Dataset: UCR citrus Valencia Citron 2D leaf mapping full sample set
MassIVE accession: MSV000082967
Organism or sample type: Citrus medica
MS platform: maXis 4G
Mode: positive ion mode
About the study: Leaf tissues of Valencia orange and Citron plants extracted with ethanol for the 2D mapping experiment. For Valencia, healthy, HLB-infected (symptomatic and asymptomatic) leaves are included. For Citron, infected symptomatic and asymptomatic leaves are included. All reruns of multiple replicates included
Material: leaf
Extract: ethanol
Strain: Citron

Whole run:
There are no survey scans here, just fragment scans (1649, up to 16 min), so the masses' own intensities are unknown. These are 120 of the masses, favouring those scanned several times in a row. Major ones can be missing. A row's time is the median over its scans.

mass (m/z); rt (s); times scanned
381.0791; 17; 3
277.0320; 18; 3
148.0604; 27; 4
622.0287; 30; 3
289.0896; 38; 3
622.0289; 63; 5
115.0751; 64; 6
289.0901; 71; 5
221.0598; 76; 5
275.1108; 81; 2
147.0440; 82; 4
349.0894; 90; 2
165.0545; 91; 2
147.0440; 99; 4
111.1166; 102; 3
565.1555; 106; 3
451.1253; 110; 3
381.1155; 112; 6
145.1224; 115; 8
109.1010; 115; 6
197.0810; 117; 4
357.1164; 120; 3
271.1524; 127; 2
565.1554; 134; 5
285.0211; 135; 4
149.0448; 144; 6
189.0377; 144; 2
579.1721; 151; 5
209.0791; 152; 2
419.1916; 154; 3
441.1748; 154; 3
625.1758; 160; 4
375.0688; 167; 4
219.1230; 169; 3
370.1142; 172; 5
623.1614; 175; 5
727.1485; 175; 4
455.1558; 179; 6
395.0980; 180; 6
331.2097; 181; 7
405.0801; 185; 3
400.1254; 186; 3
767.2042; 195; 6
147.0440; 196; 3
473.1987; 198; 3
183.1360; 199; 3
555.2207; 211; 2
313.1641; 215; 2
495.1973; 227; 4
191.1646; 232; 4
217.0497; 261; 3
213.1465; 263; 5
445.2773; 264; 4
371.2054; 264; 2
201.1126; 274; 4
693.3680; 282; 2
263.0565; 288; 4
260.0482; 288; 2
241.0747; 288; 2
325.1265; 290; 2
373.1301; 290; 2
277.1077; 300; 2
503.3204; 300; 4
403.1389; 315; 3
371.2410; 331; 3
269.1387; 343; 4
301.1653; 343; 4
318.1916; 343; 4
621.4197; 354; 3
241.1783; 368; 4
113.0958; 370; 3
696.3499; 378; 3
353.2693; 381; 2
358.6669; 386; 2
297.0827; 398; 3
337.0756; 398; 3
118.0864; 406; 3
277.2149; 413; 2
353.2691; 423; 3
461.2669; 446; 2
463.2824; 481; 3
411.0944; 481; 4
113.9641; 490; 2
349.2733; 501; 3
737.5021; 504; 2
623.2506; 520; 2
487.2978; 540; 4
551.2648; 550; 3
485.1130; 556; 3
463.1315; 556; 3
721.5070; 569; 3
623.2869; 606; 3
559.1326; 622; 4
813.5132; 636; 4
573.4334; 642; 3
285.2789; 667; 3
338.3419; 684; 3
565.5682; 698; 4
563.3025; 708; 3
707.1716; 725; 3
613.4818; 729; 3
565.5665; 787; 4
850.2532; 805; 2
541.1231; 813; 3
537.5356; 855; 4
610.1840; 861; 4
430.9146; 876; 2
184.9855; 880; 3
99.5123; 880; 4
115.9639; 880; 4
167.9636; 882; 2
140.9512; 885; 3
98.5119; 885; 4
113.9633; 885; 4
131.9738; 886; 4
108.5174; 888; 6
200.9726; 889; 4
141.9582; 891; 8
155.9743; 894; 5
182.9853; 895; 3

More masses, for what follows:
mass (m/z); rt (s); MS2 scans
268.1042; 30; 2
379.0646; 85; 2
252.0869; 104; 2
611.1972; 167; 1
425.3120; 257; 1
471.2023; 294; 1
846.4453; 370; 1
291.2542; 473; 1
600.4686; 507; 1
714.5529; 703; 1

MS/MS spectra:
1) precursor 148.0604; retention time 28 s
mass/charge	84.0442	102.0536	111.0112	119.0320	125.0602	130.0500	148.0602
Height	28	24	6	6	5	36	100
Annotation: glutamic acid, NC(CCC(=O)O)C(=O)O; C5H9NO4, [M+H]+. No standard was run. Confidence 0.90. Likely class: Carboxylic acids and derivatives.
Chance of each structure for C5H9NO4 [M+H]+:
- 0.90 glutamic acid, NC(CCC(=O)O)C(=O)O
- 0.10 other
Fragment ions:
- 148.0602 C5H10NO4+ precursor
- 130.0500 C5H8NO3+ (H2O lost)
- 102.0536 C4H8NO2+ (CH2O2 lost)
- 84.0442 C4H6NO+ (CH2O2 + H2O lost)

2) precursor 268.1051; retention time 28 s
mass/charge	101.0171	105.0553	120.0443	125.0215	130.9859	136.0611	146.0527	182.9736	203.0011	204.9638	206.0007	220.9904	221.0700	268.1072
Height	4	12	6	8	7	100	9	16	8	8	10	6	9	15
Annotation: [M+H]+ of C10H13N5O4; probably Adenosine, Nc1ncnc2c1ncn2C1OC(CO)C(O)C1O or a near isomer. A better scan would help confirm this. Confidence 0.70.
Chance of each structure for C10H13N5O4 [M+H]+:
- 0.44 Adenosine, Nc1ncnc2c1ncn2C1OC(CO)C(O)C1O
- 0.56 other
Fragment ions:
- 136.0611 C5H6N5+ (C5H8O4 lost)
- 120.0443 C7H6NO+ (C3H8N4O3 lost)
- 105.0553 C4H9O3+ (C6H5N5O lost)

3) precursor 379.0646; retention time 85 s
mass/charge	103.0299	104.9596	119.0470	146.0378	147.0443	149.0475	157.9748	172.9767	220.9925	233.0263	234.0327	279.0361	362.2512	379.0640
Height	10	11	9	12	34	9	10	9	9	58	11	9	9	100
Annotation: [M+Na]+ of C15H16O10; a weak lead is Coumaroyl + C6H9O8, O=C(C=Cc1ccc(O)cc1)OC(C(=O)O)C(O)C(O)C(O)C(=O)O or something close to it. A better scan would help confirm this. Confidence 0.53.
Chance of each structure for C15H16O10 [M+Na]+:
- 0.25 Coumaroyl + C6H9O8, O=C(C=Cc1ccc(O)cc1)OC(C(=O)O)C(O)C(O)C(O)C(=O)O
- 0.75 other
Fragment ions:
- 379.0640 C15H16NaO10+ precursor
- 279.0361 C9H11O10+ (C6H5Na lost)
- 233.0263 C6H10NaO8+ (C9H6O2 lost)
- 220.9925 C6H5O9+ (C9H11NaO lost)
- 147.0443 C9H7O2+
- 119.0470 C6H8NaO+

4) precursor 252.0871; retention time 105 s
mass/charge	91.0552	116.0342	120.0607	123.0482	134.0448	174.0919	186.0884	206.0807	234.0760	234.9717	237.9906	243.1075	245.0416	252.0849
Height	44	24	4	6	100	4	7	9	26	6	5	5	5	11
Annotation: Level 3: C12H13NO5 | [M+H]+ | Phenylacetylaspartic acid or isomer | O=C(O)CC(NC(=O)Cc1ccccc1)C(=O)O. Belongs to Carboxylic acids and derivatives.
Fragment ions:
- 252.0849 C12H14NO5+ precursor
- 234.0760 C12H12NO4+ (H2O lost)
- 206.0807 C11H12NO3+ (CH2O2 lost)
- 134.0448 C4H8NO4+ (C8H6O lost)
- 116.0342 C4H6NO3+ (C8H8O2 lost)
- 91.0552 C7H7+ (C5H7NO5 lost)

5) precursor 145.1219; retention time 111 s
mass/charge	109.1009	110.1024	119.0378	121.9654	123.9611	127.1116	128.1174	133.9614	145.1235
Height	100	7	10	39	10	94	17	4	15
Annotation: C8H17O2+; most likely C8H16O2 as [M+H]+. No structure assigned. Confidence 0.96.
Fragment ions:
- 145.1235 C8H17O2+ precursor
- 127.1116 C8H15O+ (H2O lost)
- 109.1009 C8H13+ (2 H2O lost)

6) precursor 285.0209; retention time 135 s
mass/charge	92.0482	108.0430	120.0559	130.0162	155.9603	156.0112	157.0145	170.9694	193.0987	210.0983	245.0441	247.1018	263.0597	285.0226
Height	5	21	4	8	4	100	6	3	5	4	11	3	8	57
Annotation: [M+H]+ of C10H9ClN4O2S, probably Sulfachloropyridazine, Nc1ccc(S(=O)(=O)Nc2ccc(Cl)nn2)cc1. Confidence 0.88.
Chance of each structure for C10H9ClN4O2S [M+H]+:
- 0.88 Sulfachloropyridazine, Nc1ccc(S(=O)(=O)Nc2ccc(Cl)nn2)cc1
- 0.04 Sulfaclozine, Nc1ccc(S(=O)(=O)Nc2cncc(Cl)n2)cc1
- 0.08 other
Fragment ions:
- 285.0226 C10H10ClN4O2S+ precursor
- 156.0112 C6H6NO2S+ from *S(=O)(=O)c1ccc(N)cc1
- 130.0162 C4H5ClN3+ from *Nc1ccc(Cl)nn1
- 120.0559 C6H6N3+ (C4H4ClNO2S lost)
- 92.0482 C6H6N+ from *c1ccc(N)cc1

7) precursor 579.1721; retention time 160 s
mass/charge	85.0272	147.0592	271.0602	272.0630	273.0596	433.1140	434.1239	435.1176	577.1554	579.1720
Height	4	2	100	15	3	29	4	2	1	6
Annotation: [M+H]+ of C27H30O14; a weak lead is Isorhoifolin, CC1OC(OCC2OC(Oc3cc(O)c4c(=O)cc(-c5ccc(O)cc5)oc4c3)C(O)C(O)C2O)C(O)C(O)C1O or something close to it. Confidence 0.68.
Fragment ions:
- 579.1720 C27H31O14+ precursor
- 433.1140 C21H21O10+ (C6H10O4 lost)
- 271.0602 C15H11O5+

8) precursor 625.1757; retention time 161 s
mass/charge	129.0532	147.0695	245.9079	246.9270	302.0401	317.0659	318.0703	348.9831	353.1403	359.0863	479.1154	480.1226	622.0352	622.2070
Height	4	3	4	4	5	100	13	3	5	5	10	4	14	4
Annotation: [M+H]+ of C28H32O16. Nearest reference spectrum isorhamnetin-3-O-rutinoside, COc1cc(-c2oc3cc(O)cc(O)c3c(=O)c2OC2OC(COC3OC(C)C(O)C(O)C3O)C(O)C(O)C2O)ccc1O; the fit is partial, so an isomer is as likely. The spectrum does not separate it from Isorhamnetin 3-O-neohesperidoside (COc1cc(-c2oc3cc(O)cc(O)c3c(=O)c2OC2OC(CO)C(O)C(O)C2OC2OC(C)C(O)C(O)C2O)ccc1O). (Phenylpropanoids and polyketides / Flavonoids).
Fragment ions:
- 479.1154 C22H23O12+ (C6H10O4 lost)
- 317.0659 C16H13O7+
- 129.0532 C6H9O3+

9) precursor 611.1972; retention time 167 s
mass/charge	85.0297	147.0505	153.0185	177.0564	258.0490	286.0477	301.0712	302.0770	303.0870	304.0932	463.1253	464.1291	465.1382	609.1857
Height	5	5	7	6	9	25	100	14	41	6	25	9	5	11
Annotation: [M+H]+ of C28H34O15; probably Hesperidin, COc1ccc(C2CC(=O)c3c(O)cc(OC4OC(COC5OC(C)C(O)C(O)C5O)C(O)C(O)C4O)cc3O2)cc1O or a near isomer. Confidence 0.79.
Chance of each structure for C28H34O15 [M+H]+:
- 0.34 Hesperidin, COc1ccc(C2CC(=O)c3c(O)cc(OC4OC(COC5OC(C)C(O)C(O)C5O)C(O)C(O)C4O)cc3O2)cc1O
- 0.04 Neohesperidin, COc1ccc(C2CC(=O)c3c(O)cc(OC4OC(CO)C(O)C(O)C4OC4OC(C)C(O)C(O)C4O)cc3O2)cc1O
- 0.04 Clematin, COc1cc(C2CC(=O)c3c(O)cc(OC4OC(COC5OC(C)C(O)C(O)C5O)C(O)C(O)C4O)cc3O2)ccc1O
- 0.04 COc1ccc(C=CC(=O)c2c(O)cc(OC3OC(CO)C(O)C(O)C3OC3OC(C)C(O)C(O)C3O)cc2O)cc1O
- 0.54 other
Fragment ions:
- 465.1382 C22H25O11+ (C6H10O4 lost)
- 463.1253 C22H23O11+ (C6H12O4 lost)
- 303.0870 C16H15O6+
- 301.0712 C16H13O6+
- 153.0185 C7H5O4+

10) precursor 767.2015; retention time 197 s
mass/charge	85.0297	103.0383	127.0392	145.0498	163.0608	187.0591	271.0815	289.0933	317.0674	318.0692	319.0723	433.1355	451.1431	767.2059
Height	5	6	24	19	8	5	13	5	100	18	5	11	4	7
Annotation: C34H39O20+; most likely C34H38O20 as [M+H]+. No structure assigned. Confidence 0.87.
Chance of each structure for C34H38O20 [M+H]+:
- 0.11 COc1cc(-c2oc3cc(O)cc(O)c3c(=O)c2OC2OC(COC(=O)CC(C)(O)CC(=O)O)C(O)C(O)C2OC2OC(C)C(=O)C(O)C2O)ccc1O (in silico)
- 0.89 other
Fragment ions:
- 767.2059 C34H39O20+ precursor
- 451.1431 C18H27O13+
- 433.1355 C18H25O12+
- 317.0674 C16H13O7+
- 289.0933 C12H17O8+
- 271.0815 C12H15O7+
- 187.0591 C8H11O5+
- 163.0608 C6H11O5+
- 145.0498 C6H9O4+
- 127.0392 C6H7O3+
- 103.0383 C4H7O3+

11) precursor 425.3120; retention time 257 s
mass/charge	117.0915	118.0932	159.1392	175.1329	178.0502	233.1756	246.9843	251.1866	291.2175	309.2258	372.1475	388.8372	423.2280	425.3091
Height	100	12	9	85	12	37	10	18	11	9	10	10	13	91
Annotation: [M+H]+ of C21H44O8, probably PPG (7), CC(O)COC(C)COC(C)COC(C)COC(C)COC(C)COC(C)CO. Confidence 0.83. Likely class: Organooxygen compounds.
Chance of each structure for C21H44O8 [M+H]+:
- 0.83 PPG (7), CC(O)COC(C)COC(C)COC(C)COC(C)COC(C)COC(C)CO
- 0.17 other
Fragment ions:
- 425.3091 C21H45O8+ precursor
- 309.2258 C15H33O6+ (C6H12O2 lost)
- 291.2175 C15H31O5+ (C6H14O3 lost)
- 251.1866 C12H27O5+ (C9H18O3 lost)
- 233.1756 C12H25O4+ (C9H20O4 lost)
- 175.1329 C9H19O3+
- 117.0915 C6H13O2+

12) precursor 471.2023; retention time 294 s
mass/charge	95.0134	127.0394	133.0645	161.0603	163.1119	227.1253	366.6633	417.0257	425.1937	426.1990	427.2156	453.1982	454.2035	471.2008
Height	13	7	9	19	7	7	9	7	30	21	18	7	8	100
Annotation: [M+H]+ of C26H30O8; best candidate, uncertain: Limonin, CC1(C)OC2CC(=O)OCC23C1CC(=O)C1(C)C3CCC2(C)C(c3ccoc3)OC(=O)C3OC321. Confidence 0.58. Likely class: Steroids and steroid derivatives.
Chance of each structure for C26H30O8 [M+H]+:
- 0.58 Limonin, CC1(C)OC2CC(=O)OCC23C1CC(=O)C1(C)C3CCC2(C)C(c3ccoc3)OC(=O)C3OC321
- 0.07 CC12COC3C1C(C)(C=CC(=O)O2)C1CCC2(C)C(c4ccoc4)OC(=O)C4OC42C1(C)C3O
- 0.05 CC1(C)OC2CCC(=O)OC23C1CC(=O)C1(C)C3CCC2(C)C(c3ccoc3)OC(=O)C3OC321
- 0.05 CC1(C)OC2CC(=O)OCC23C1CC(=O)C1(C)C3CCC2(C)C(c3ccco3)OC(=O)C3OC321
- 0.04 CC1(O)CC2CC(=O)OCC23C1CC(=O)C1(C)C3CCC2(C)C(c3ccoc3)OC(=O)C3OC321
- 0.21 other
Fragment ions:
- 471.2008 C26H31O8+ precursor
- 425.1937 C25H29O6+ (CH2O2 lost)
- 227.1253 C12H19O4+
- 163.1119 C11H15O+
- 161.0603 C10H9O2+
- 133.0645 C9H9O+
- 127.0394 C6H7O3+
- 95.0134 C5H3O2+

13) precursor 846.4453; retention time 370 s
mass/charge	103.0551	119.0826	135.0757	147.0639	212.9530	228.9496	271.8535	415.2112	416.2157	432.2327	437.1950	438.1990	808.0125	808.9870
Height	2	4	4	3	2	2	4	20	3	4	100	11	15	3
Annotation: [2M+NH4]+ of C24H30O6; probably Dimethyldibenzylidene sorbitol, Cc1ccc(C2OC3COC(c4ccc(C)c(C)c4)OC3C(C(O)CO)O2)cc1C or a near isomer. This ion alone may not settle the call. Confidence 0.71.
Fragment ions:
- 437.1950 C26H29O6+
- 432.2327 C31H30NO+
- 415.2112 C24H31O6+

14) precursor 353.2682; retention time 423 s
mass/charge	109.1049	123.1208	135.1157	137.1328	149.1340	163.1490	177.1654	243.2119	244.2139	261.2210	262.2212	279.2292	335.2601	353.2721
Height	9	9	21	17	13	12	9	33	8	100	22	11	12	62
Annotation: [M+H]+ of C21H36O4. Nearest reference: MG 18:3; the fit is partial. (monoacylglycerol).
Fragment ions:
- 279.2292 C18H31O2+ (C3H6O2 lost)
- 261.2210 C18H29O+ (C3H8O3 lost)
- 243.2119 C18H27+
- 163.1490 C12H19+ (C9H18O4 lost)
- 137.1328 C10H17+
- 135.1157 C10H15+

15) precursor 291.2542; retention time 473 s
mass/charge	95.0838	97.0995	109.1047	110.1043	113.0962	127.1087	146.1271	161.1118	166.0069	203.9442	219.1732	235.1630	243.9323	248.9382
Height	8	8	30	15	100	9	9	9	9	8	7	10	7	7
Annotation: [M+H]+ of C16H34O4; best candidate, uncertain: Luperox 101, CC(C)(C)OOC(C)(C)CCC(C)(C)OOC(C)(C)C. A better scan would help confirm this. Confidence 0.55.
Chance of each structure for C16H34O4 [M+H]+:
- 0.55 Luperox 101, CC(C)(C)OOC(C)(C)CCC(C)(C)OOC(C)(C)C
- 0.45 other
Fragment ions:
- 113.0962 C7H13O+
- 97.0995 C7H13+

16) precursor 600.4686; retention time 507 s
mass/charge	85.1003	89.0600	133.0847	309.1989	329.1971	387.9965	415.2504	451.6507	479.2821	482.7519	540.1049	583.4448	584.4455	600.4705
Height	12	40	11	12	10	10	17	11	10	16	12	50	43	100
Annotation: [M+NH4]+ of C30H62O10; a weak lead is Polidocanol, CCCCCCCCCCCCOCCOCCOCCOCCOCCOCCOCCOCCOCCO or something close to it.

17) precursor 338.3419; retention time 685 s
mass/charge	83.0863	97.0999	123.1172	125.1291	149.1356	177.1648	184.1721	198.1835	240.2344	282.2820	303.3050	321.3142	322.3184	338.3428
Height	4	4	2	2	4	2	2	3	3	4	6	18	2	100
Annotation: [M+H]+ of FA 22:1 amide, C22H43NO. Confidence 0.92.
Fragment ions:
- 338.3428 C22H44NO+ precursor
- 321.3142 C22H41O+ (NH3 lost)
- 303.3050 C22H39+ (H2O + NH3 lost)
- 198.1835 C12H24NO+ (C10H20 lost)
- 123.1172 C9H15+
- 97.0999 C7H13+
- 83.0863 C6H11+

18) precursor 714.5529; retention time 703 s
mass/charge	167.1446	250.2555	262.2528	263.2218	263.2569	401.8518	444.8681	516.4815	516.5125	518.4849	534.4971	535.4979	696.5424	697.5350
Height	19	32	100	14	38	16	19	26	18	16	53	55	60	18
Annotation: A weak lead: HexCer 34:2;O3, C40H75NO9, [M+H]+. A better scan would help confirm this. Confidence 0.69.
Fragment ions:
- 696.5424 C40H74NO8+ (H2O lost)
- 516.5125 C35H66NO+ (C5H10O8 lost)
- 263.2218 C14H31O4+
- 262.2528 C18H32N+

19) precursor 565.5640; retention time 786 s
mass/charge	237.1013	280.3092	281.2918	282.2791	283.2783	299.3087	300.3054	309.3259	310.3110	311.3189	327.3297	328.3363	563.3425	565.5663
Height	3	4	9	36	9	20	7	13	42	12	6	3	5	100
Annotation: [M+H]+ of C36H72N2O2; probably N-[2-(hexadecanoylamino)ethyl]octadecanamide, CCCCCCCCCCCCCCCCCC(=O)NCCNC(=O)CCCCCCCCCCCCCCC or a near isomer. Confidence 0.74. Likely class: Fatty Acyls. A better scan would help confirm this.
Fragment ions:
- 565.5663 C36H73N2O2+ precursor
- 310.3110 C20H40NO+
- 309.3259 C20H41N2+
- 282.2791 C18H36NO+

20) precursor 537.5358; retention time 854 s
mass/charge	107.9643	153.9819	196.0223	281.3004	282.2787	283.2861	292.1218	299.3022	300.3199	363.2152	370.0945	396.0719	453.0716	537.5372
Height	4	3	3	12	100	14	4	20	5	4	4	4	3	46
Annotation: [M+H]+ of C34H68N2O2; a weak lead is N-[2-(hexadecanoylamino)ethyl]hexadecanamide, CCCCCCCCCCCCCCCC(=O)NCCNC(=O)CCCCCCCCCCCCCCC or something close to it. Confidence 0.69. Likely class: Fatty Acyls.
Fragment ions:
- 537.5372 C34H69N2O2+ precursor
- 282.2787 C18H36NO+

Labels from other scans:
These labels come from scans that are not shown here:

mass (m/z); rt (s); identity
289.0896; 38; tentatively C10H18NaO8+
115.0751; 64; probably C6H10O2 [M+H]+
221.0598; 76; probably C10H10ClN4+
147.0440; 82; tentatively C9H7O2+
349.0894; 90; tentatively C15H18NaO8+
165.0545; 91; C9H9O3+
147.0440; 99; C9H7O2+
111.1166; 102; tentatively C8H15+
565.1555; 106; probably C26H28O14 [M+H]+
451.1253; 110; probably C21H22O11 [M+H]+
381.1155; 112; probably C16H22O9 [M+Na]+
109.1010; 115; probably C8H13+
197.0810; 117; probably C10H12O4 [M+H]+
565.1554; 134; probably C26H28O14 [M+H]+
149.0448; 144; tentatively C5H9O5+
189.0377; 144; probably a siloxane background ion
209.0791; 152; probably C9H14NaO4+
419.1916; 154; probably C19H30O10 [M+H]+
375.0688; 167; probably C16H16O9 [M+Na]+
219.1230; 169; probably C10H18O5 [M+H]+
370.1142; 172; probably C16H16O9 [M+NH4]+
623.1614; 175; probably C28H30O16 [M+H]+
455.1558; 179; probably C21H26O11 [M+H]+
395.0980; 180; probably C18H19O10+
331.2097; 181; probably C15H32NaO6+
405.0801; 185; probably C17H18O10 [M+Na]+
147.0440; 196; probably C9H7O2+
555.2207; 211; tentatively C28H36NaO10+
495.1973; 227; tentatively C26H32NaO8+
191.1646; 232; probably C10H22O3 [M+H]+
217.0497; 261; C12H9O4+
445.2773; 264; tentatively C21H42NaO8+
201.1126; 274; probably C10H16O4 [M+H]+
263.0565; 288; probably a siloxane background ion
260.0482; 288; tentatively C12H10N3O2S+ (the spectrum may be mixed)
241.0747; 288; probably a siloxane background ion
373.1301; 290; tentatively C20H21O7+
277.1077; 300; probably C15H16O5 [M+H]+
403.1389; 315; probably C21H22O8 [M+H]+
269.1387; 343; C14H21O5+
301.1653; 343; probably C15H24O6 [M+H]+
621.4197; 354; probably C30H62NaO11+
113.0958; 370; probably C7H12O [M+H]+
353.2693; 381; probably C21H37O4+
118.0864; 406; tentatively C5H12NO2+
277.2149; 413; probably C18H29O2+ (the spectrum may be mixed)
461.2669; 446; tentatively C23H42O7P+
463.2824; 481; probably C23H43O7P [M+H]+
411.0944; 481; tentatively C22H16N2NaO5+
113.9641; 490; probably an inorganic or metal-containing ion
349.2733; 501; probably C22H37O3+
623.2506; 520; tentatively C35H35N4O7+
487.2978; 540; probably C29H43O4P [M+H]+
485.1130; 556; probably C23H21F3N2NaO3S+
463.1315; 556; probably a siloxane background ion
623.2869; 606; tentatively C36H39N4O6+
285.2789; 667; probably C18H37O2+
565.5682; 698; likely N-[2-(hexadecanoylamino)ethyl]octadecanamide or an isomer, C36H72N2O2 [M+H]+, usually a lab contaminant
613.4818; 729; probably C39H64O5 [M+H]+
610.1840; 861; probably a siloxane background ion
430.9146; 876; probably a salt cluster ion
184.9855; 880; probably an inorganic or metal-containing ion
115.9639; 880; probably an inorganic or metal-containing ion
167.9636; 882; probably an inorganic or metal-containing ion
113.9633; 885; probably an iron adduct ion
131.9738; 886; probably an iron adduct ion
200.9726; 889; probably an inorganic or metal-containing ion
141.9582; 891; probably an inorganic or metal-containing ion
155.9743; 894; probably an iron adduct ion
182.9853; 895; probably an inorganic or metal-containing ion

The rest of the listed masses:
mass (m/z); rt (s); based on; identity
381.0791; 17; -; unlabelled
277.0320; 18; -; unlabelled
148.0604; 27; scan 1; glutamic acid, C5H9NO4 [M+H]+
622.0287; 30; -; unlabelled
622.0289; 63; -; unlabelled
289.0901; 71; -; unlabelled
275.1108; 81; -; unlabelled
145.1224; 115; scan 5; probably C8H16O2 [M+H]+
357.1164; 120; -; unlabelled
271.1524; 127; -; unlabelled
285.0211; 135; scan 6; likely Sulfachloropyridazine, C10H9ClN4O2S [M+H]+, often an added standard
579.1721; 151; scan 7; tentatively Isorhoifolin or an isomer, C27H30O14 [M+H]+
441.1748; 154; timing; probably [M+Na]+ of the molecule that gives 419.1916 (C19H30O10)
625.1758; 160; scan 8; tentatively isorhamnetin-3-O-rutinoside or an isomer, C28H32O16 [M+H]+
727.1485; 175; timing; probably [2M+Na]+ of the molecule that gives 370.1142 (C16H16O9)
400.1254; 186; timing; probably [M+NH4]+ of the molecule that gives 405.0801 (C17H18O10)
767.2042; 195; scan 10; probably C34H38O20 [M+H]+
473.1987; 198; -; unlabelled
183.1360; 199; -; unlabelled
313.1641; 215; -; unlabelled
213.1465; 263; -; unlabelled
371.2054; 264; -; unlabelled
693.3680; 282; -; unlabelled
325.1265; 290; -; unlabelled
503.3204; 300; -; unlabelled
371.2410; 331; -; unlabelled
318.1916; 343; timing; probably [M+NH4]+ of the molecule that gives 301.1653 (C15H24O6)
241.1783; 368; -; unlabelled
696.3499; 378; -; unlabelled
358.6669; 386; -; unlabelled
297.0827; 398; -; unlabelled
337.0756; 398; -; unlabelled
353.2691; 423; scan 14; tentatively MG 18:3 or an isomer, C21H36O4 [M+H]+
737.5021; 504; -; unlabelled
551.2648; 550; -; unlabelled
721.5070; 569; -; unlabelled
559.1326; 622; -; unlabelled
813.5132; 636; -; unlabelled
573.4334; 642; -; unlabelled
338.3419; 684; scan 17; FA 22:1 amide, C22H43NO [M+H]+, usually a lab contaminant
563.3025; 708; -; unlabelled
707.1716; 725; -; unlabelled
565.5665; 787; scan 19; likely N-[2-(hexadecanoylamino)ethyl]octadecanamide or an isomer, C36H72N2O2 [M+H]+, usually a lab contaminant
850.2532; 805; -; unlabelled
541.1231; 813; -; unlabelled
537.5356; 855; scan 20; tentatively N-[2-(hexadecanoylamino)ethyl]hexadecanamide or an isomer, C34H68N2O2 [M+H]+, usually a lab contaminant
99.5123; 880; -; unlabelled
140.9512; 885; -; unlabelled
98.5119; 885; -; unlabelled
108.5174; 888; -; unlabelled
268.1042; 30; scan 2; likely Adenosine or an isomer, C10H13N5O4 [M+H]+
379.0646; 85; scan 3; tentatively Coumaroyl + C6H9O8 or an isomer, C15H16O10 [M+Na]+
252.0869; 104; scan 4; tentatively Phenylacetylaspartic acid or an isomer, C12H13NO5 [M+H]+
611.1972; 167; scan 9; likely Hesperidin or an isomer, C28H34O15 [M+H]+
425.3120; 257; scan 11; likely PPG (7), C21H44O8 [M+H]+, usually a lab contaminant
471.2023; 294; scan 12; tentatively Limonin, C26H30O8 [M+H]+
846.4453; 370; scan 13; likely Dimethyldibenzylidene sorbitol or an isomer, C24H30O6 [2M+NH4]+
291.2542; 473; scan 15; tentatively Luperox 101, C16H34O4 [M+H]+, usually a lab contaminant
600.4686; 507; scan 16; tentatively Polidocanol or an isomer, C30H62O10 [M+NH4]+, usually a lab contaminant
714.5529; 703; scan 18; tentatively HexCer 34:2;O3, C40H75NO9 [M+H]+

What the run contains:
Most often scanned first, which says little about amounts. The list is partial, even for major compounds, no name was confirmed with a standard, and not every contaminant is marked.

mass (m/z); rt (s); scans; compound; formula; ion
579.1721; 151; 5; tentatively Isorhoifolin or an isomer; C27H30O14; [M+H]+
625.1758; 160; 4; tentatively isorhamnetin-3-O-rutinoside or an isomer; C28H32O16; [M+H]+
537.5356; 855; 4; tentatively N-[2-(hexadecanoylamino)ethyl]hexadecanamide or an isomer, usually a lab contaminant; C34H68N2O2; [M+H]+
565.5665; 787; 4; likely N-[2-(hexadecanoylamino)ethyl]octadecanamide or an isomer, usually a lab contaminant; C36H72N2O2; [M+H]+
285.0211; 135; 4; likely Sulfachloropyridazine, often an added standard; C10H9ClN4O2S; [M+H]+
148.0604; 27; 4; glutamic acid; C5H9NO4; [M+H]+
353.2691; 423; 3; tentatively MG 18:3 or an isomer; C21H36O4; [M+H]+
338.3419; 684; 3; FA 22:1 amide, usually a lab contaminant; C22H43NO; [M+H]+
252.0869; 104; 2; tentatively Phenylacetylaspartic acid or an isomer; C12H13NO5; [M+H]+
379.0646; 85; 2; tentatively Coumaroyl + C6H9O8 or an isomer; C15H16O10; [M+Na]+
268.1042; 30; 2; likely Adenosine or an isomer; C10H13N5O4; [M+H]+
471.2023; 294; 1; tentatively Limonin; C26H30O8; [M+H]+
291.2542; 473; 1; tentatively Luperox 101, usually a lab contaminant; C16H34O4; [M+H]+
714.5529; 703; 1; tentatively HexCer 34:2;O3; C40H75NO9; [M+H]+
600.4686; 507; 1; tentatively Polidocanol or an isomer, usually a lab contaminant; C30H62O10; [M+NH4]+
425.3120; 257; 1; likely PPG (7), usually a lab contaminant; C21H44O8; [M+H]+
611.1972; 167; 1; likely Hesperidin or an isomer; C28H34O15; [M+H]+
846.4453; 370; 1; likely Dimethyldibenzylidene sorbitol or an isomer; C24H30O6; [2M+NH4]+